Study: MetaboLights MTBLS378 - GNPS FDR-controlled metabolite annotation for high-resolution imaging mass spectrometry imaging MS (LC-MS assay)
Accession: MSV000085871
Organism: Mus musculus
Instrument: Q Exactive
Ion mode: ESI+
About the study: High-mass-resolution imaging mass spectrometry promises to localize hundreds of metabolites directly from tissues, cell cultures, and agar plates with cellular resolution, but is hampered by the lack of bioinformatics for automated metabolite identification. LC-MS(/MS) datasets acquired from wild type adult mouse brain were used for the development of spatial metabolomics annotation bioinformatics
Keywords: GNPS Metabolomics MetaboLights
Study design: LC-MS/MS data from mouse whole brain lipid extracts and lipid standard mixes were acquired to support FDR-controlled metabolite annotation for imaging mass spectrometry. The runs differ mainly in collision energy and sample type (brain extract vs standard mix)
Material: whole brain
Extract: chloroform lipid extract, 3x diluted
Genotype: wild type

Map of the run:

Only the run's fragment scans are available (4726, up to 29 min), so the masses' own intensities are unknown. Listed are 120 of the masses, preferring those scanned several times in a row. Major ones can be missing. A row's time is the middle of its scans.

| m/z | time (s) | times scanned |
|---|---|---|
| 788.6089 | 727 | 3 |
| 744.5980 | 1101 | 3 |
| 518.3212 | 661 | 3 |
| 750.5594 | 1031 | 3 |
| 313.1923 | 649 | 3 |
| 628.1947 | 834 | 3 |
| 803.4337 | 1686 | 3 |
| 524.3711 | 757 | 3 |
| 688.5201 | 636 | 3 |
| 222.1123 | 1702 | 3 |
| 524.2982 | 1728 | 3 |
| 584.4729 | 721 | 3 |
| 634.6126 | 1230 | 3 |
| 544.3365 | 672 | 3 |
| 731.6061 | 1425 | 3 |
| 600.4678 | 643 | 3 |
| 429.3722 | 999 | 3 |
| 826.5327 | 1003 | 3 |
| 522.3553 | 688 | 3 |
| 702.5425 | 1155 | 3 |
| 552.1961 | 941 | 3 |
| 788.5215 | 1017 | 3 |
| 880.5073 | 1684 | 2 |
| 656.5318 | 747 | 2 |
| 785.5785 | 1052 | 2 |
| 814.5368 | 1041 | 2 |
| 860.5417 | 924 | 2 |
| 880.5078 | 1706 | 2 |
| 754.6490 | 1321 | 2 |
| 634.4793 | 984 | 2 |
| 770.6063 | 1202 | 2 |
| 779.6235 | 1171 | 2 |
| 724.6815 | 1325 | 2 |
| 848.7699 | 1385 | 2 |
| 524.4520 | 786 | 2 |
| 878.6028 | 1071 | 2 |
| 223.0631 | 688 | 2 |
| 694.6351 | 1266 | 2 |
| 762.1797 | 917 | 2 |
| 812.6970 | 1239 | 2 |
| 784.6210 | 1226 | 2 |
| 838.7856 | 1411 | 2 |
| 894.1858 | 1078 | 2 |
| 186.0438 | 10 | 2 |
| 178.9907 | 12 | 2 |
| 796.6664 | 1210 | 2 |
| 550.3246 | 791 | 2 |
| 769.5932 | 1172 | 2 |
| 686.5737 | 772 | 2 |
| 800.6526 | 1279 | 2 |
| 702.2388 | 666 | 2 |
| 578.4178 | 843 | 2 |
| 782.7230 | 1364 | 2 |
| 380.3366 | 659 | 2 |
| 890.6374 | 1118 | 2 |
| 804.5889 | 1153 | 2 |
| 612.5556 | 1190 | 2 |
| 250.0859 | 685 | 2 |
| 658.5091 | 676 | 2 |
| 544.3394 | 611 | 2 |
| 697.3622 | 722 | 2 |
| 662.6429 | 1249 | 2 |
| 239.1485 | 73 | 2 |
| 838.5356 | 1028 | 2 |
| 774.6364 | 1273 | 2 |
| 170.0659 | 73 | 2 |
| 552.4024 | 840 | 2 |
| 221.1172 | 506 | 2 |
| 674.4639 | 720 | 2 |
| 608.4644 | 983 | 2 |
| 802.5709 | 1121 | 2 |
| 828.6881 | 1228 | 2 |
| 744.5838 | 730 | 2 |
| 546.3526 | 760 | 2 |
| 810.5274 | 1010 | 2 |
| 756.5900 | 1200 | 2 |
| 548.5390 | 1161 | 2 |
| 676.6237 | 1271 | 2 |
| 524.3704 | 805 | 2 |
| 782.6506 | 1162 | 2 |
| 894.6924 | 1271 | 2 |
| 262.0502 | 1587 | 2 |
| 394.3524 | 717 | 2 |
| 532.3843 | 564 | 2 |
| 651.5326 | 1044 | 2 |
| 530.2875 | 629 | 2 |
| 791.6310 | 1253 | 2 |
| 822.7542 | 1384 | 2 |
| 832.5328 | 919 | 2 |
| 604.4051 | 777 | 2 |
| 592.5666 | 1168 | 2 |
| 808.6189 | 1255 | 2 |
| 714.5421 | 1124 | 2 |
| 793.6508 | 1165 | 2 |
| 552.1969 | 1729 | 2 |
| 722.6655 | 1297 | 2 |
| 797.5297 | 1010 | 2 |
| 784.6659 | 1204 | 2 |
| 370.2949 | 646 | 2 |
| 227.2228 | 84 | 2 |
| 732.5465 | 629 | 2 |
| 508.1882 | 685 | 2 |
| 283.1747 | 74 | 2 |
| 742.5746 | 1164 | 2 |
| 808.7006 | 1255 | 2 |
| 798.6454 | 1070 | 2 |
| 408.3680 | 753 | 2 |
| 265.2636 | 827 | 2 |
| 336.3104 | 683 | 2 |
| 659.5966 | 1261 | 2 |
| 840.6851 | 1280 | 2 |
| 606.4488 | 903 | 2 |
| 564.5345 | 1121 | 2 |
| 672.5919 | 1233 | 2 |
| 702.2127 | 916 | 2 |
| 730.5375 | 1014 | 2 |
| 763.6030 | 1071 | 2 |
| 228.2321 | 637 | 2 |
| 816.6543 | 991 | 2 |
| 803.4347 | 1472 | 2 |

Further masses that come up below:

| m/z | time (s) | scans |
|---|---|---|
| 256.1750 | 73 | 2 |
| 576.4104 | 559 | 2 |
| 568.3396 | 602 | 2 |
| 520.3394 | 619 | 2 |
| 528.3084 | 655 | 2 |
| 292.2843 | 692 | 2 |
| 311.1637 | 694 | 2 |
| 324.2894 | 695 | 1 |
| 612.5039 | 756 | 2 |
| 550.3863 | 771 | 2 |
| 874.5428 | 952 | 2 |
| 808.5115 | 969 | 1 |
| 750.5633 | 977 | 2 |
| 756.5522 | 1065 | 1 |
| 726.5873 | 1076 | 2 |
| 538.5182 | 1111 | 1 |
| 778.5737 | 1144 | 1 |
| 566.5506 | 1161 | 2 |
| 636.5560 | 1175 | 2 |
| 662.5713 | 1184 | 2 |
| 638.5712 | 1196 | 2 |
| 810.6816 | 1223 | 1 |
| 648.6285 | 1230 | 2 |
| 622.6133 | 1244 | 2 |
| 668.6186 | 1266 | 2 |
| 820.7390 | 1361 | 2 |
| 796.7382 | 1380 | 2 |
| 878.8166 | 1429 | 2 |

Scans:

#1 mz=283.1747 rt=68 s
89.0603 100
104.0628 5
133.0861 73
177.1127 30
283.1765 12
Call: Hexaethylene glycol, OCCOCCOCCOCCOCCOCCO; C12H26O7, [M+H]+. No standard was run. Likely class: Organooxygen compounds.
Possible structures for C12H26O7 [M+H]+ (probability): Hexaethylene glycol, OCCOCCOCCOCCOCCOCCO: 0.94; something else: 0.06
Peak formulas, by exact mass: m/z 283.1765 precursor; m/z 177.1127 C8H17O4+ from *CCOCCOCCOCCO; m/z 133.0861 C6H13O3+ from *CCOCCOCCO; m/z 89.0603 C4H9O2+ from *CCOCCO

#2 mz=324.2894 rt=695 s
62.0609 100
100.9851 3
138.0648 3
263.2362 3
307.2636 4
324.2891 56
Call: Lipid: NAE 18:2 (C20H37NO2, [M+H]+).
Peak formulas, by exact mass: m/z 324.2891 precursor; m/z 307.2636 C20H35O2+; m/z 62.0609 C2H8NO+

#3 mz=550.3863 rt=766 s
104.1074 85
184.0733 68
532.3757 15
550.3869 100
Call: lysophosphatidylcholine; LPC 20:1; C28H56NO7P; [M+H]+.
Peak formulas, by exact mass: m/z 550.3869 precursor; m/z 532.3757 C28H55NO6P+; m/z 104.1074 C5H14NO+

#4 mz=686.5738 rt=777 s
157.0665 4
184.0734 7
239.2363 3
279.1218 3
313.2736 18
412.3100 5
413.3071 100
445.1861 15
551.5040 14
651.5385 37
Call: Level 3: DG 16:0_24:6 | C43H72O5 | [M+NH4]+.
Peak formulas, by exact mass: m/z 551.5040 C35H67O4+; m/z 313.2736 C19H37O3+

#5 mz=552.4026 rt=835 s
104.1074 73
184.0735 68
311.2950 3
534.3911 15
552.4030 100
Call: Fragments are those of a lysophosphatidylcholine. Mass fits LPC 20:0, C28H58NO7P, as [M+H]+.
Peak formulas, by exact mass: m/z 552.4030 precursor; m/z 534.3911 C28H57NO6P+; m/z 311.2950 C20H39O2+; m/z 104.1074 C5H14NO+

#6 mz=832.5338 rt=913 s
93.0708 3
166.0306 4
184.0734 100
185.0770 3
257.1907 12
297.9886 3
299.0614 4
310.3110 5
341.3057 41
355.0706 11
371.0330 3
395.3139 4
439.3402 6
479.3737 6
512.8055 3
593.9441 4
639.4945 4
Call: [M+H]+ of C43H78NO12P; a weak lead is CCCCCCCCCCCCCCCCCC(=O)OCC(COP(=O)(O)OCCN)OC(=O)CCCC=CCC1C2CC(OO2)C1C=CC(CCCCC)OO or something close to it.
Possible structures for C43H78NO12P [M+H]+ (probability): CCCCCCCCCCCCCCCCCC(=O)OCC(COP(=O)(O)OCCN)OC(=O)CCCC=CCC1C2CC(OO2)C1C=CC(CCCCC)OO: 0.22; CCC=CCC(O)C=CC1OC(O)CC(O)C1CC=CCCCC(=O)OC(COC(=O)CCCCCCCCCCCCCCCCC)COP(=O)(O)OCCN: 0.06; CCCCCCC=CCCCCCCCCCC(=O)OC(COC(=O)CCCC=CCC1C(O)CC(O)OC1C=CC(O)CCCCC)COP(=O)(O)OCCN: 0.05; something else: 0.67
Peak formulas, by exact mass: m/z 479.3737 C29H51O5+; m/z 439.3402 C26H47O5+; m/z 341.3057 C21H41O3+; m/z 310.3110 C20H40NO+; m/z 257.1907 C18H25O+

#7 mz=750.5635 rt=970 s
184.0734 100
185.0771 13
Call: A weak lead: PC 32:0;O, C40H80NO9P, [M+H]+.

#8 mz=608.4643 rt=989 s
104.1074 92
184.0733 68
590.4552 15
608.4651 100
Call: Fragments are those of a lysophosphatidylcholine. Mass fits LPC 24:0, C32H66NO7P, as [M+H]+.
Peak formulas, by exact mass: m/z 608.4651 precursor; m/z 590.4552 C32H65NO6P+; m/z 104.1074 C5H14NO+

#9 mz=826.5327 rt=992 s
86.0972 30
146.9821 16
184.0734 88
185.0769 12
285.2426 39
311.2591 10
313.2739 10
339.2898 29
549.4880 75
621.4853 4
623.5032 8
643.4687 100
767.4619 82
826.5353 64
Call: Probably PC 38:7, C46H78NO8P, as [M+Na]+.
Peak formulas, by exact mass: m/z 826.5353 precursor; m/z 767.4619 C43H69NaO8P+; m/z 549.4880 C35H65O4+; m/z 339.2898 C21H39O3+; m/z 313.2739 C19H37O3+; m/z 311.2591 C19H35O3+; m/z 285.2426 C17H33O3+; m/z 146.9821 C2H5NaO4P+; m/z 86.0972 C5H12N+

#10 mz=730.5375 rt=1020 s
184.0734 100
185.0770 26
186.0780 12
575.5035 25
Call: Lipid: PC 32:2 (C40H76NO8P, [M+H]+).
Peak formulas, by exact mass: m/z 575.5035 C37H67O4+

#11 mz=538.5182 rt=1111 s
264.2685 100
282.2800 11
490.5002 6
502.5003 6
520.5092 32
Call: The fragments point to ceramide: Cer 18:1;O2/16:0, C34H67NO3, [M+H]+.
Peak formulas, by exact mass: m/z 520.5092 C34H66NO2+; m/z 502.5003 C34H64NO+; m/z 490.5002 C33H64NO+; m/z 282.2800 C18H36NO+; m/z 264.2685 C18H34N+

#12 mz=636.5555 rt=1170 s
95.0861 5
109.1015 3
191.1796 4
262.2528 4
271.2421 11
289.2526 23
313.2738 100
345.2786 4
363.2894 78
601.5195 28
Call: DG 16:0_20:3, C39H70O5, [M+NH4]+; diacylglycerol by its class-specific fragments.
Peak formulas, by exact mass: m/z 601.5195 C39H69O4+; m/z 363.2894 C23H39O3+; m/z 345.2786 C23H37O2+; m/z 313.2738 C19H37O3+; m/z 289.2526 C20H33O+; m/z 271.2421 C20H31+; m/z 191.1796 C14H23+; m/z 95.0861 C7H11+

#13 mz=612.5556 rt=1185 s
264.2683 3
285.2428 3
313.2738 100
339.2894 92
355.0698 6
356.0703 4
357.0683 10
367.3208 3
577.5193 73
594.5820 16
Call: Fragments are those of a diacylglycerol. Mass fits DG 16:0_18:1, C37H70O5, as [M+NH4]+.
Peak formulas, by exact mass: m/z 577.5193 C37H69O4+; m/z 339.2894 C21H39O3+; m/z 313.2738 C19H37O3+

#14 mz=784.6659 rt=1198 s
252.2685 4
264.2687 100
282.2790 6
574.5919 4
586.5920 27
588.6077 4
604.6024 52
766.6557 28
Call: Lipid: HexCer 18:1;O2/22:0 (C46H89NO8, [M+H]+).
Peak formulas, by exact mass: m/z 766.6557 C46H88NO7+; m/z 604.6024 C40H78NO2+; m/z 586.5920 C40H76NO+; m/z 574.5919 C39H76NO+; m/z 282.2790 C18H36NO+; m/z 264.2687 C18H34N+

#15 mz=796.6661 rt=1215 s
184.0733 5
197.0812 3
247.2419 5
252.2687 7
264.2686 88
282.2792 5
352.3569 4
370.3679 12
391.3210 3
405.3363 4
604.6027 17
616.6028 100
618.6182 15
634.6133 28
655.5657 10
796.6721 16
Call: The fragments point to hexosylceramide: HexCer 18:1;O2/23:1, C47H89NO8, [M+H]+.
Peak formulas, by exact mass: m/z 796.6721 precursor; m/z 634.6133 C41H80NO3+; m/z 618.6182 C41H80NO2+; m/z 616.6028 C41H78NO2+; m/z 604.6027 C40H78NO2+; m/z 405.3363 C26H45O3+; m/z 370.3679 C23H48NO2+; m/z 282.2792 C18H36NO+; m/z 264.2686 C18H34N+; m/z 252.2687 C17H34N+; m/z 247.2419 C18H31+

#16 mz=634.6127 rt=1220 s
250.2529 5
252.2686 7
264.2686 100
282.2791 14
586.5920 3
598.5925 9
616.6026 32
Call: Fragments are those of a ceramide. Mass fits Cer 18:1;O2/23:1, C41H79NO3, as [M+H]+.
Peak formulas, by exact mass: m/z 616.6026 C41H78NO2+; m/z 598.5925 C41H76NO+; m/z 282.2791 C18H36NO+; m/z 264.2686 C18H34N+; m/z 252.2686 C17H34N+; m/z 250.2529 C17H32N+

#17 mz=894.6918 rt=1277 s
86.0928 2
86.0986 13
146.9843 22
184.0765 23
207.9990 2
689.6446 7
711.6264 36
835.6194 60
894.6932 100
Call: Probably PC 42:1, C50H98NO8P, as [M+Na]+. Another ion of the same compound would help confirm this.
Peak formulas, by exact mass: m/z 894.6932 precursor; m/z 835.6194 C47H89NaO8P+; m/z 146.9843 C4H4O4P+

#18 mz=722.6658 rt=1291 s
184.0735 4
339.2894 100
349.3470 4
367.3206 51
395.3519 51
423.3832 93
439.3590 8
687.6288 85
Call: Fragments are those of a diacylglycerol. Mass fits DG 42:2, C45H84O5, as [M+NH4]+.
Peak formulas, by exact mass: m/z 687.6288 C45H83O4+; m/z 423.3832 C27H51O3+; m/z 395.3519 C25H47O3+; m/z 367.3206 C23H43O3+; m/z 349.3470 C24H45O+; m/z 339.2894 C21H39O3+

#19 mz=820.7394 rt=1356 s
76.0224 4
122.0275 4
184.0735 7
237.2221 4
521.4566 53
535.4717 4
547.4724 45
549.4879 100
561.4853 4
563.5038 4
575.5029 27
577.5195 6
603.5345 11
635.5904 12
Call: Lipid: TG 48:2 (C51H94O6, [M+NH4]+).
Peak formulas, by exact mass: m/z 603.5345 C39H71O4+; m/z 577.5195 C37H69O4+; m/z 575.5029 C37H67O4+; m/z 549.4879 C35H65O4+; m/z 547.4724 C35H63O4+; m/z 521.4566 C33H61O4+; m/z 237.2221 C16H29O+

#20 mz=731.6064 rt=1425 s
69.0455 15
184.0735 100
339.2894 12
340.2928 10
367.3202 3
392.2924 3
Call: Lipid: SM 36:1;O2 (C41H83N2O6P, [M+H]+).
Peak formulas, by exact mass: m/z 339.2894 C21H39O3+; m/z 69.0455 C3H5N2+

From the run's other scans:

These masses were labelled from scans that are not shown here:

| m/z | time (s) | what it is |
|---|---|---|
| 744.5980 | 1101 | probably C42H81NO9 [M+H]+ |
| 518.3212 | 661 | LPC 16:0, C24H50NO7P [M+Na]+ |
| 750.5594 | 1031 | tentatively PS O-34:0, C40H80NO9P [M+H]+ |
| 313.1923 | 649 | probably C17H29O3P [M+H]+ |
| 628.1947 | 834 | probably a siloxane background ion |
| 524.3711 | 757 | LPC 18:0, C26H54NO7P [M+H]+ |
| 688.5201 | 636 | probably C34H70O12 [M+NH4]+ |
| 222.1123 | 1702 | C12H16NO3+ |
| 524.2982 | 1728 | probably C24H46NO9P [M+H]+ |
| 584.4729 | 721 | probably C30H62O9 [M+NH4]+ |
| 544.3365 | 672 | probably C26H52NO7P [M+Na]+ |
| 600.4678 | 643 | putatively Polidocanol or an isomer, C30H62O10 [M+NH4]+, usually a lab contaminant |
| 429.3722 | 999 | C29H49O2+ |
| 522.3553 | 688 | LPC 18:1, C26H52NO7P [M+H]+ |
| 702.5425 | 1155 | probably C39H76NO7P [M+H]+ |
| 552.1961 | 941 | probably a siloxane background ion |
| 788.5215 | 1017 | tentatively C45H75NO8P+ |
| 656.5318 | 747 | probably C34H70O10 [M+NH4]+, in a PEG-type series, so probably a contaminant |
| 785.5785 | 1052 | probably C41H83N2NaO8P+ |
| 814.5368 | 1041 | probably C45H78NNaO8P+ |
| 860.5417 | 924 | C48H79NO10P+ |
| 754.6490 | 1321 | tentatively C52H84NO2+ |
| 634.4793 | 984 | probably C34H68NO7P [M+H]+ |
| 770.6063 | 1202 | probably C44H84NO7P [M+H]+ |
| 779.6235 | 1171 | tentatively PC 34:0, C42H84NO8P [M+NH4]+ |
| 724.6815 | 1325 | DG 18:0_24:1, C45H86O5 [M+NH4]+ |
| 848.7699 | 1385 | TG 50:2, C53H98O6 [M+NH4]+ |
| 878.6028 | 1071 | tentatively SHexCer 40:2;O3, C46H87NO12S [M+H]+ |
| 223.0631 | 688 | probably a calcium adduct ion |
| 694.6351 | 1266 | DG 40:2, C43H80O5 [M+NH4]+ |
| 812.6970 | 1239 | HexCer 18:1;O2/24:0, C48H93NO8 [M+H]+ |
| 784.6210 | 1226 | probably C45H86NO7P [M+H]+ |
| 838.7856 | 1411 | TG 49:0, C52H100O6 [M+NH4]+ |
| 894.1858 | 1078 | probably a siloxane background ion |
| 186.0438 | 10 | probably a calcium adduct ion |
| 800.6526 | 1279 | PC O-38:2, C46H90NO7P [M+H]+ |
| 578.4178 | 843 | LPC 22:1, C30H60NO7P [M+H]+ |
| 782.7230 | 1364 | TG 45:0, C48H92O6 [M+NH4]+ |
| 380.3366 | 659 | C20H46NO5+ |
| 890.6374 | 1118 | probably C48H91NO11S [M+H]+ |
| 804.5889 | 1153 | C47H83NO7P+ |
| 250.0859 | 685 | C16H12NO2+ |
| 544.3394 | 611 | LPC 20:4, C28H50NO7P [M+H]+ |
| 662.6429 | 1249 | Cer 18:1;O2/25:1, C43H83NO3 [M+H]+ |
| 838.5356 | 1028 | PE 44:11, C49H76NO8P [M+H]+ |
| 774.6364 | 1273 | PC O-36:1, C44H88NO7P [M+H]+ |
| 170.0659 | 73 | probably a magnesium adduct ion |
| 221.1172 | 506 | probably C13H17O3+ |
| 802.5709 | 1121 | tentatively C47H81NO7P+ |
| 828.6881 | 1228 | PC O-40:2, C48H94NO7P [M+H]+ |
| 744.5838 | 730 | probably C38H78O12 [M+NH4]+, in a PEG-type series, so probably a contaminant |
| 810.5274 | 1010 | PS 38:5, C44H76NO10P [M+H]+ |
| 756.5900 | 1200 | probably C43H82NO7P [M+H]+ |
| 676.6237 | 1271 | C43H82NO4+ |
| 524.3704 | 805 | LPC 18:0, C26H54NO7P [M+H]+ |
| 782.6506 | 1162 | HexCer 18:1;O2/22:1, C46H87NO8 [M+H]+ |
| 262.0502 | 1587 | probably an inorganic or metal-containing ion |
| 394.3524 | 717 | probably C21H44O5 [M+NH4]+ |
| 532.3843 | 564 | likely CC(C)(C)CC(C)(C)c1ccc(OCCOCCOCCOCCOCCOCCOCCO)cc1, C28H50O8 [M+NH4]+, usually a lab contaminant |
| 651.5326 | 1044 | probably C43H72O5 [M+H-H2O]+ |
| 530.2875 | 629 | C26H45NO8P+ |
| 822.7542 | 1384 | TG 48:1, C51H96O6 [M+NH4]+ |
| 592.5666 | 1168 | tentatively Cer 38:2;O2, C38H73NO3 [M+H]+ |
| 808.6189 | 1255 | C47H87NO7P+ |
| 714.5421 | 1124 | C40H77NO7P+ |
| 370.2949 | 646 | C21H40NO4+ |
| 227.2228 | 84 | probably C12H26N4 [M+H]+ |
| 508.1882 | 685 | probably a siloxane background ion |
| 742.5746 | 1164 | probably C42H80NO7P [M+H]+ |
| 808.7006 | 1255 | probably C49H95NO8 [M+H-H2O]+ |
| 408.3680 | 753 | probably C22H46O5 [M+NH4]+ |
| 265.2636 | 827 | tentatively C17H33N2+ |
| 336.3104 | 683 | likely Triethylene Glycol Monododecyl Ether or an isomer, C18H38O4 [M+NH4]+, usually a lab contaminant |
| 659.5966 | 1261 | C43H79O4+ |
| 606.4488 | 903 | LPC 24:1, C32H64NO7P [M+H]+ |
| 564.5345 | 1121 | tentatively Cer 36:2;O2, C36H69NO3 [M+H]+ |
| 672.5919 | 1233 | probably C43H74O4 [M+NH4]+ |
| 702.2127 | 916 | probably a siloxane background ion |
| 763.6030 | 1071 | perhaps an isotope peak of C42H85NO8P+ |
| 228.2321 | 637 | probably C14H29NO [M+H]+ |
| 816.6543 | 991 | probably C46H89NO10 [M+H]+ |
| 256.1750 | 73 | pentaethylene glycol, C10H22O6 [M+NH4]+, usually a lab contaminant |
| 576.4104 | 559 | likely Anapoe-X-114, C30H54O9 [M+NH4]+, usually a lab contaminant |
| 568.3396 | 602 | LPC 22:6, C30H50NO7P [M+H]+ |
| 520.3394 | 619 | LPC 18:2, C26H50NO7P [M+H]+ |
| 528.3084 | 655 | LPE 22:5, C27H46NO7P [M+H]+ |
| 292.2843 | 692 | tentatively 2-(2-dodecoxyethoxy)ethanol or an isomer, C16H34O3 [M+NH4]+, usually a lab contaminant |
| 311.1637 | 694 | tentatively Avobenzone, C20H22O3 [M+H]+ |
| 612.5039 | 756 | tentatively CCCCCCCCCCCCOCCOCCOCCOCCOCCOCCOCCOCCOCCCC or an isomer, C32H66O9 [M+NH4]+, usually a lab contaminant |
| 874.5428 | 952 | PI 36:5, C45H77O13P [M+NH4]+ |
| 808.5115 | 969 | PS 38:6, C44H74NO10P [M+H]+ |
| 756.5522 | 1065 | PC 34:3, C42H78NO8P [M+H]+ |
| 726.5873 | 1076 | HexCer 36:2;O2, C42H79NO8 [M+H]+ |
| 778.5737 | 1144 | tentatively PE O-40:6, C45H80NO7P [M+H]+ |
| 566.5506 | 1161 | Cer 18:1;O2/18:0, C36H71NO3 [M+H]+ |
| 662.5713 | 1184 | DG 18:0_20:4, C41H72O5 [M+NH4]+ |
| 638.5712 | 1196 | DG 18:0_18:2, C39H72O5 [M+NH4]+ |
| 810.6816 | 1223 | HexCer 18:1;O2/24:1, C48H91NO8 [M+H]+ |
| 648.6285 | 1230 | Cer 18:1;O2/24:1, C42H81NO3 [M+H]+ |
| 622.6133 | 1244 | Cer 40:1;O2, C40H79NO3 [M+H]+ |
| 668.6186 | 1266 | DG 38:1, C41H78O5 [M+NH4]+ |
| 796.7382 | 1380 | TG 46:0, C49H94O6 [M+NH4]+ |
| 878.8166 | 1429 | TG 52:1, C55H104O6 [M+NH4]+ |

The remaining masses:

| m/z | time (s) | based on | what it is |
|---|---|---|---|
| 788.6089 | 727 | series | likely a PEG-type polymer or detergent, in a series 44.026 Da apart in neutral mass |
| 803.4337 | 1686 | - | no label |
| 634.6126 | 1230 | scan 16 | Cer 18:1;O2/23:1, C41H79NO3 [M+H]+ |
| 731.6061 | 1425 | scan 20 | SM 36:1;O2, C41H83N2O6P [M+H]+ |
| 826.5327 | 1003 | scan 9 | likely PC 38:7, C46H78NO8P [M+Na]+ |
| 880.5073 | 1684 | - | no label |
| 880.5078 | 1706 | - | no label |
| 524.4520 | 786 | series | likely a PEG-type polymer or detergent, in a series 44.026 Da apart in neutral mass |
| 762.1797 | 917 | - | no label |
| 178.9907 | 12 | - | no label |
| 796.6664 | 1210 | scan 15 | HexCer 18:1;O2/23:1, C47H89NO8 [M+H]+ |
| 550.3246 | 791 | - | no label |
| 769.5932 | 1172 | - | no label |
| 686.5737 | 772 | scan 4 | DG 16:0_24:6, C43H72O5 [M+NH4]+ |
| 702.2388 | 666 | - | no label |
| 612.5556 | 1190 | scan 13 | DG 16:0_18:1, C37H70O5 [M+NH4]+ |
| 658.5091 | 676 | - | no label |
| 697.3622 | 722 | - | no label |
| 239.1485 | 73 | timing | probably [M+H]+ of the molecule that gives 256.1750 (pentaethylene glycol), usually a lab contaminant |
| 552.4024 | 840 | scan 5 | LPC 20:0, C28H58NO7P [M+H]+ |
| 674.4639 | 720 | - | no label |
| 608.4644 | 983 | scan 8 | LPC 24:0, C32H66NO7P [M+H]+ |
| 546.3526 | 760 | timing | probably [M+Na]+ of the molecule that gives 524.3711 (LPC 18:0) |
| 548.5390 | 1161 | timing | probably [M+H-H2O]+ of the molecule that gives 566.5506 (Cer 18:1;O2/18:0) |
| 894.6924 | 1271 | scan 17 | likely PC 42:1, C50H98NO8P [M+Na]+ |
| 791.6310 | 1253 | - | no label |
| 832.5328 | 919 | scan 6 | tentatively CCCCCCCCCCCCCCCCCC(=O)OCC(COP(=O)(O)OCCN)OC(=O)CCCC=CCC1C2CC(OO2)C1C=CC(CCCCC)OO or an isomer, C43H78NO12P [M+H]+ |
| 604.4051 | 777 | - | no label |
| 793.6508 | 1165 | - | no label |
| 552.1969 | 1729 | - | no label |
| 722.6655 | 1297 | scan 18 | DG 42:2, C45H84O5 [M+NH4]+ |
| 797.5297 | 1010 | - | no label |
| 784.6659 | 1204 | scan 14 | HexCer 18:1;O2/22:0, C46H89NO8 [M+H]+ |
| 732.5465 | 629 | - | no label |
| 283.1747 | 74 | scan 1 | Hexaethylene glycol, C12H26O7 [M+H]+, usually a lab contaminant |
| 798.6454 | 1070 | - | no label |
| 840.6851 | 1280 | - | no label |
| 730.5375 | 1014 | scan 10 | PC 32:2, C40H76NO8P [M+H]+ |
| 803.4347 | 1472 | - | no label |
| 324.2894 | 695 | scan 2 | NAE 18:2, C20H37NO2 [M+H]+ |
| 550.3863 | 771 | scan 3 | LPC 20:1, C28H56NO7P [M+H]+ |
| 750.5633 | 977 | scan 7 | tentatively PC 32:0;O, C40H80NO9P [M+H]+ |
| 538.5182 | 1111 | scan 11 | Cer 18:1;O2/16:0, C34H67NO3 [M+H]+ |
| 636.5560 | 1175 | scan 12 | DG 16:0_20:3, C39H70O5 [M+NH4]+ |
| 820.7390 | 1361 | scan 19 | TG 48:2, C51H94O6 [M+NH4]+ |

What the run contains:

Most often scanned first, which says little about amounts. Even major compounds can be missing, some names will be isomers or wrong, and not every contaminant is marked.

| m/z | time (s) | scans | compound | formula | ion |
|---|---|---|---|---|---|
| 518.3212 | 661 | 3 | LPC 16:0 | C24H50NO7P | [M+Na]+ |
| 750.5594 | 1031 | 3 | tentatively PS O-34:0 | C40H80NO9P | [M+H]+ |
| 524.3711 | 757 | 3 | LPC 18:0 | C26H54NO7P | [M+H]+ |
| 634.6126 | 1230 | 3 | Cer 18:1;O2/23:1 | C41H79NO3 | [M+H]+ |
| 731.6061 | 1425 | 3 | SM 36:1;O2 | C41H83N2O6P | [M+H]+ |
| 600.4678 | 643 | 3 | putatively Polidocanol or an isomer, usually a lab contaminant | C30H62O10 | [M+NH4]+ |
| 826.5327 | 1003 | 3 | likely PC 38:7 | C46H78NO8P | [M+Na]+ |
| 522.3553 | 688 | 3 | LPC 18:1 | C26H52NO7P | [M+H]+ |
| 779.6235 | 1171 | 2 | tentatively PC 34:0 | C42H84NO8P | [M+NH4]+ |
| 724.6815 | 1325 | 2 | DG 18:0_24:1 | C45H86O5 | [M+NH4]+ |
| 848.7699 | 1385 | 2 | TG 50:2 | C53H98O6 | [M+NH4]+ |
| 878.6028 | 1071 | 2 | tentatively SHexCer 40:2;O3 | C46H87NO12S | [M+H]+ |
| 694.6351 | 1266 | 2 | DG 40:2 | C43H80O5 | [M+NH4]+ |
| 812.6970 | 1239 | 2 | HexCer 18:1;O2/24:0 | C48H93NO8 | [M+H]+ |
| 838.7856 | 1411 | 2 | TG 49:0 | C52H100O6 | [M+NH4]+ |
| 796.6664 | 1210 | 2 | HexCer 18:1;O2/23:1 | C47H89NO8 | [M+H]+ |
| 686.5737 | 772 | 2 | DG 16:0_24:6 | C43H72O5 | [M+NH4]+ |
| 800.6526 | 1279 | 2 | PC O-38:2 | C46H90NO7P | [M+H]+ |
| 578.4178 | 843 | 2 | LPC 22:1 | C30H60NO7P | [M+H]+ |
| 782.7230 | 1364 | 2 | TG 45:0 | C48H92O6 | [M+NH4]+ |
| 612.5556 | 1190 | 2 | DG 16:0_18:1 | C37H70O5 | [M+NH4]+ |
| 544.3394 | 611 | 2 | LPC 20:4 | C28H50NO7P | [M+H]+ |
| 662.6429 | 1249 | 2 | Cer 18:1;O2/25:1 | C43H83NO3 | [M+H]+ |
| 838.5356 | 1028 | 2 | PE 44:11 | C49H76NO8P | [M+H]+ |
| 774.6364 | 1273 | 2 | PC O-36:1 | C44H88NO7P | [M+H]+ |
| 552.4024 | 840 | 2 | LPC 20:0 | C28H58NO7P | [M+H]+ |
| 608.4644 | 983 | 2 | LPC 24:0 | C32H66NO7P | [M+H]+ |
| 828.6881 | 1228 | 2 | PC O-40:2 | C48H94NO7P | [M+H]+ |
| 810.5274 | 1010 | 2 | PS 38:5 | C44H76NO10P | [M+H]+ |
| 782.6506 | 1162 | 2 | HexCer 18:1;O2/22:1 | C46H87NO8 | [M+H]+ |
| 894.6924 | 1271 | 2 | likely PC 42:1 | C50H98NO8P | [M+Na]+ |
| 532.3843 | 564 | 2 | likely CC(C)(C)CC(C)(C)c1ccc(OCCOCCOCCOCCOCCOCCOCCO)cc1, usually a lab contaminant | C28H50O8 | [M+NH4]+ |
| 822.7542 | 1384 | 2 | TG 48:1 | C51H96O6 | [M+NH4]+ |
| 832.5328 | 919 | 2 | tentatively CCCCCCCCCCCCCCCCCC(=O)OCC(COP(=O)(O)OCCN)OC(=O)CCCC=CCC1C2CC(OO2)C1C=CC(CCCCC)OO or an isomer | C43H78NO12P | [M+H]+ |
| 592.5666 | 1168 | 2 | tentatively Cer 38:2;O2 | C38H73NO3 | [M+H]+ |
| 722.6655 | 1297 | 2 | DG 42:2 | C45H84O5 | [M+NH4]+ |
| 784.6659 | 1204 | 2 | HexCer 18:1;O2/22:0 | C46H89NO8 | [M+H]+ |
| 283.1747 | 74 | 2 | Hexaethylene glycol, usually a lab contaminant | C12H26O7 | [M+H]+ |
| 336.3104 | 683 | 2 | likely Triethylene Glycol Monododecyl Ether or an isomer, usually a lab contaminant | C18H38O4 | [M+NH4]+ |
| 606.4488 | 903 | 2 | LPC 24:1 | C32H64NO7P | [M+H]+ |
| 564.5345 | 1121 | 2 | tentatively Cer 36:2;O2 | C36H69NO3 | [M+H]+ |
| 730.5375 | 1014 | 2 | PC 32:2 | C40H76NO8P | [M+H]+ |
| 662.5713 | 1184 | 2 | DG 18:0_20:4 | C41H72O5 | [M+NH4]+ |
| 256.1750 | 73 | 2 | pentaethylene glycol, usually a lab contaminant | C10H22O6 | [M+NH4]+ |
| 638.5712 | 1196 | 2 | DG 18:0_18:2 | C39H72O5 | [M+NH4]+ |
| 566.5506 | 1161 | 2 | Cer 18:1;O2/18:0 | C36H71NO3 | [M+H]+ |
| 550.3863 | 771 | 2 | LPC 20:1 | C28H56NO7P | [M+H]+ |
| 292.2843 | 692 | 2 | tentatively 2-(2-dodecoxyethoxy)ethanol or an isomer, usually a lab contaminant | C16H34O3 | [M+NH4]+ |
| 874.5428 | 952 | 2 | PI 36:5 | C45H77O13P | [M+NH4]+ |
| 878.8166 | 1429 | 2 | TG 52:1 | C55H104O6 | [M+NH4]+ |
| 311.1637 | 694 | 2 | tentatively Avobenzone | C20H22O3 | [M+H]+ |
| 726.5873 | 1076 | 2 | HexCer 36:2;O2 | C42H79NO8 | [M+H]+ |
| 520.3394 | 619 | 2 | LPC 18:2 | C26H50NO7P | [M+H]+ |
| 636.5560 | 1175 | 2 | DG 16:0_20:3 | C39H70O5 | [M+NH4]+ |
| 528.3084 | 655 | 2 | LPE 22:5 | C27H46NO7P | [M+H]+ |
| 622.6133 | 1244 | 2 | Cer 40:1;O2 | C40H79NO3 | [M+H]+ |
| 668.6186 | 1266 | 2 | DG 38:1 | C41H78O5 | [M+NH4]+ |
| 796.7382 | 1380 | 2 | TG 46:0 | C49H94O6 | [M+NH4]+ |
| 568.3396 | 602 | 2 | LPC 22:6 | C30H50NO7P | [M+H]+ |
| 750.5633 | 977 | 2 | tentatively PC 32:0;O | C40H80NO9P | [M+H]+ |
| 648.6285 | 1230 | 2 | Cer 18:1;O2/24:1 | C42H81NO3 | [M+H]+ |
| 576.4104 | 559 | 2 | likely Anapoe-X-114, usually a lab contaminant | C30H54O9 | [M+NH4]+ |
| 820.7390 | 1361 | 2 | TG 48:2 | C51H94O6 | [M+NH4]+ |
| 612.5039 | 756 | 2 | tentatively CCCCCCCCCCCCOCCOCCOCCOCCOCCOCCOCCOCCOCCCC or an isomer, usually a lab contaminant | C32H66O9 | [M+NH4]+ |
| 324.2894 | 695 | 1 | NAE 18:2 | C20H37NO2 | [M+H]+ |
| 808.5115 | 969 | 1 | PS 38:6 | C44H74NO10P | [M+H]+ |
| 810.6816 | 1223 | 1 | HexCer 18:1;O2/24:1 | C48H91NO8 | [M+H]+ |
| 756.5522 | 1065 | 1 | PC 34:3 | C42H78NO8P | [M+H]+ |
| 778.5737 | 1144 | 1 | tentatively PE O-40:6 | C45H80NO7P | [M+H]+ |
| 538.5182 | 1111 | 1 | Cer 18:1;O2/16:0 | C34H67NO3 | [M+H]+ |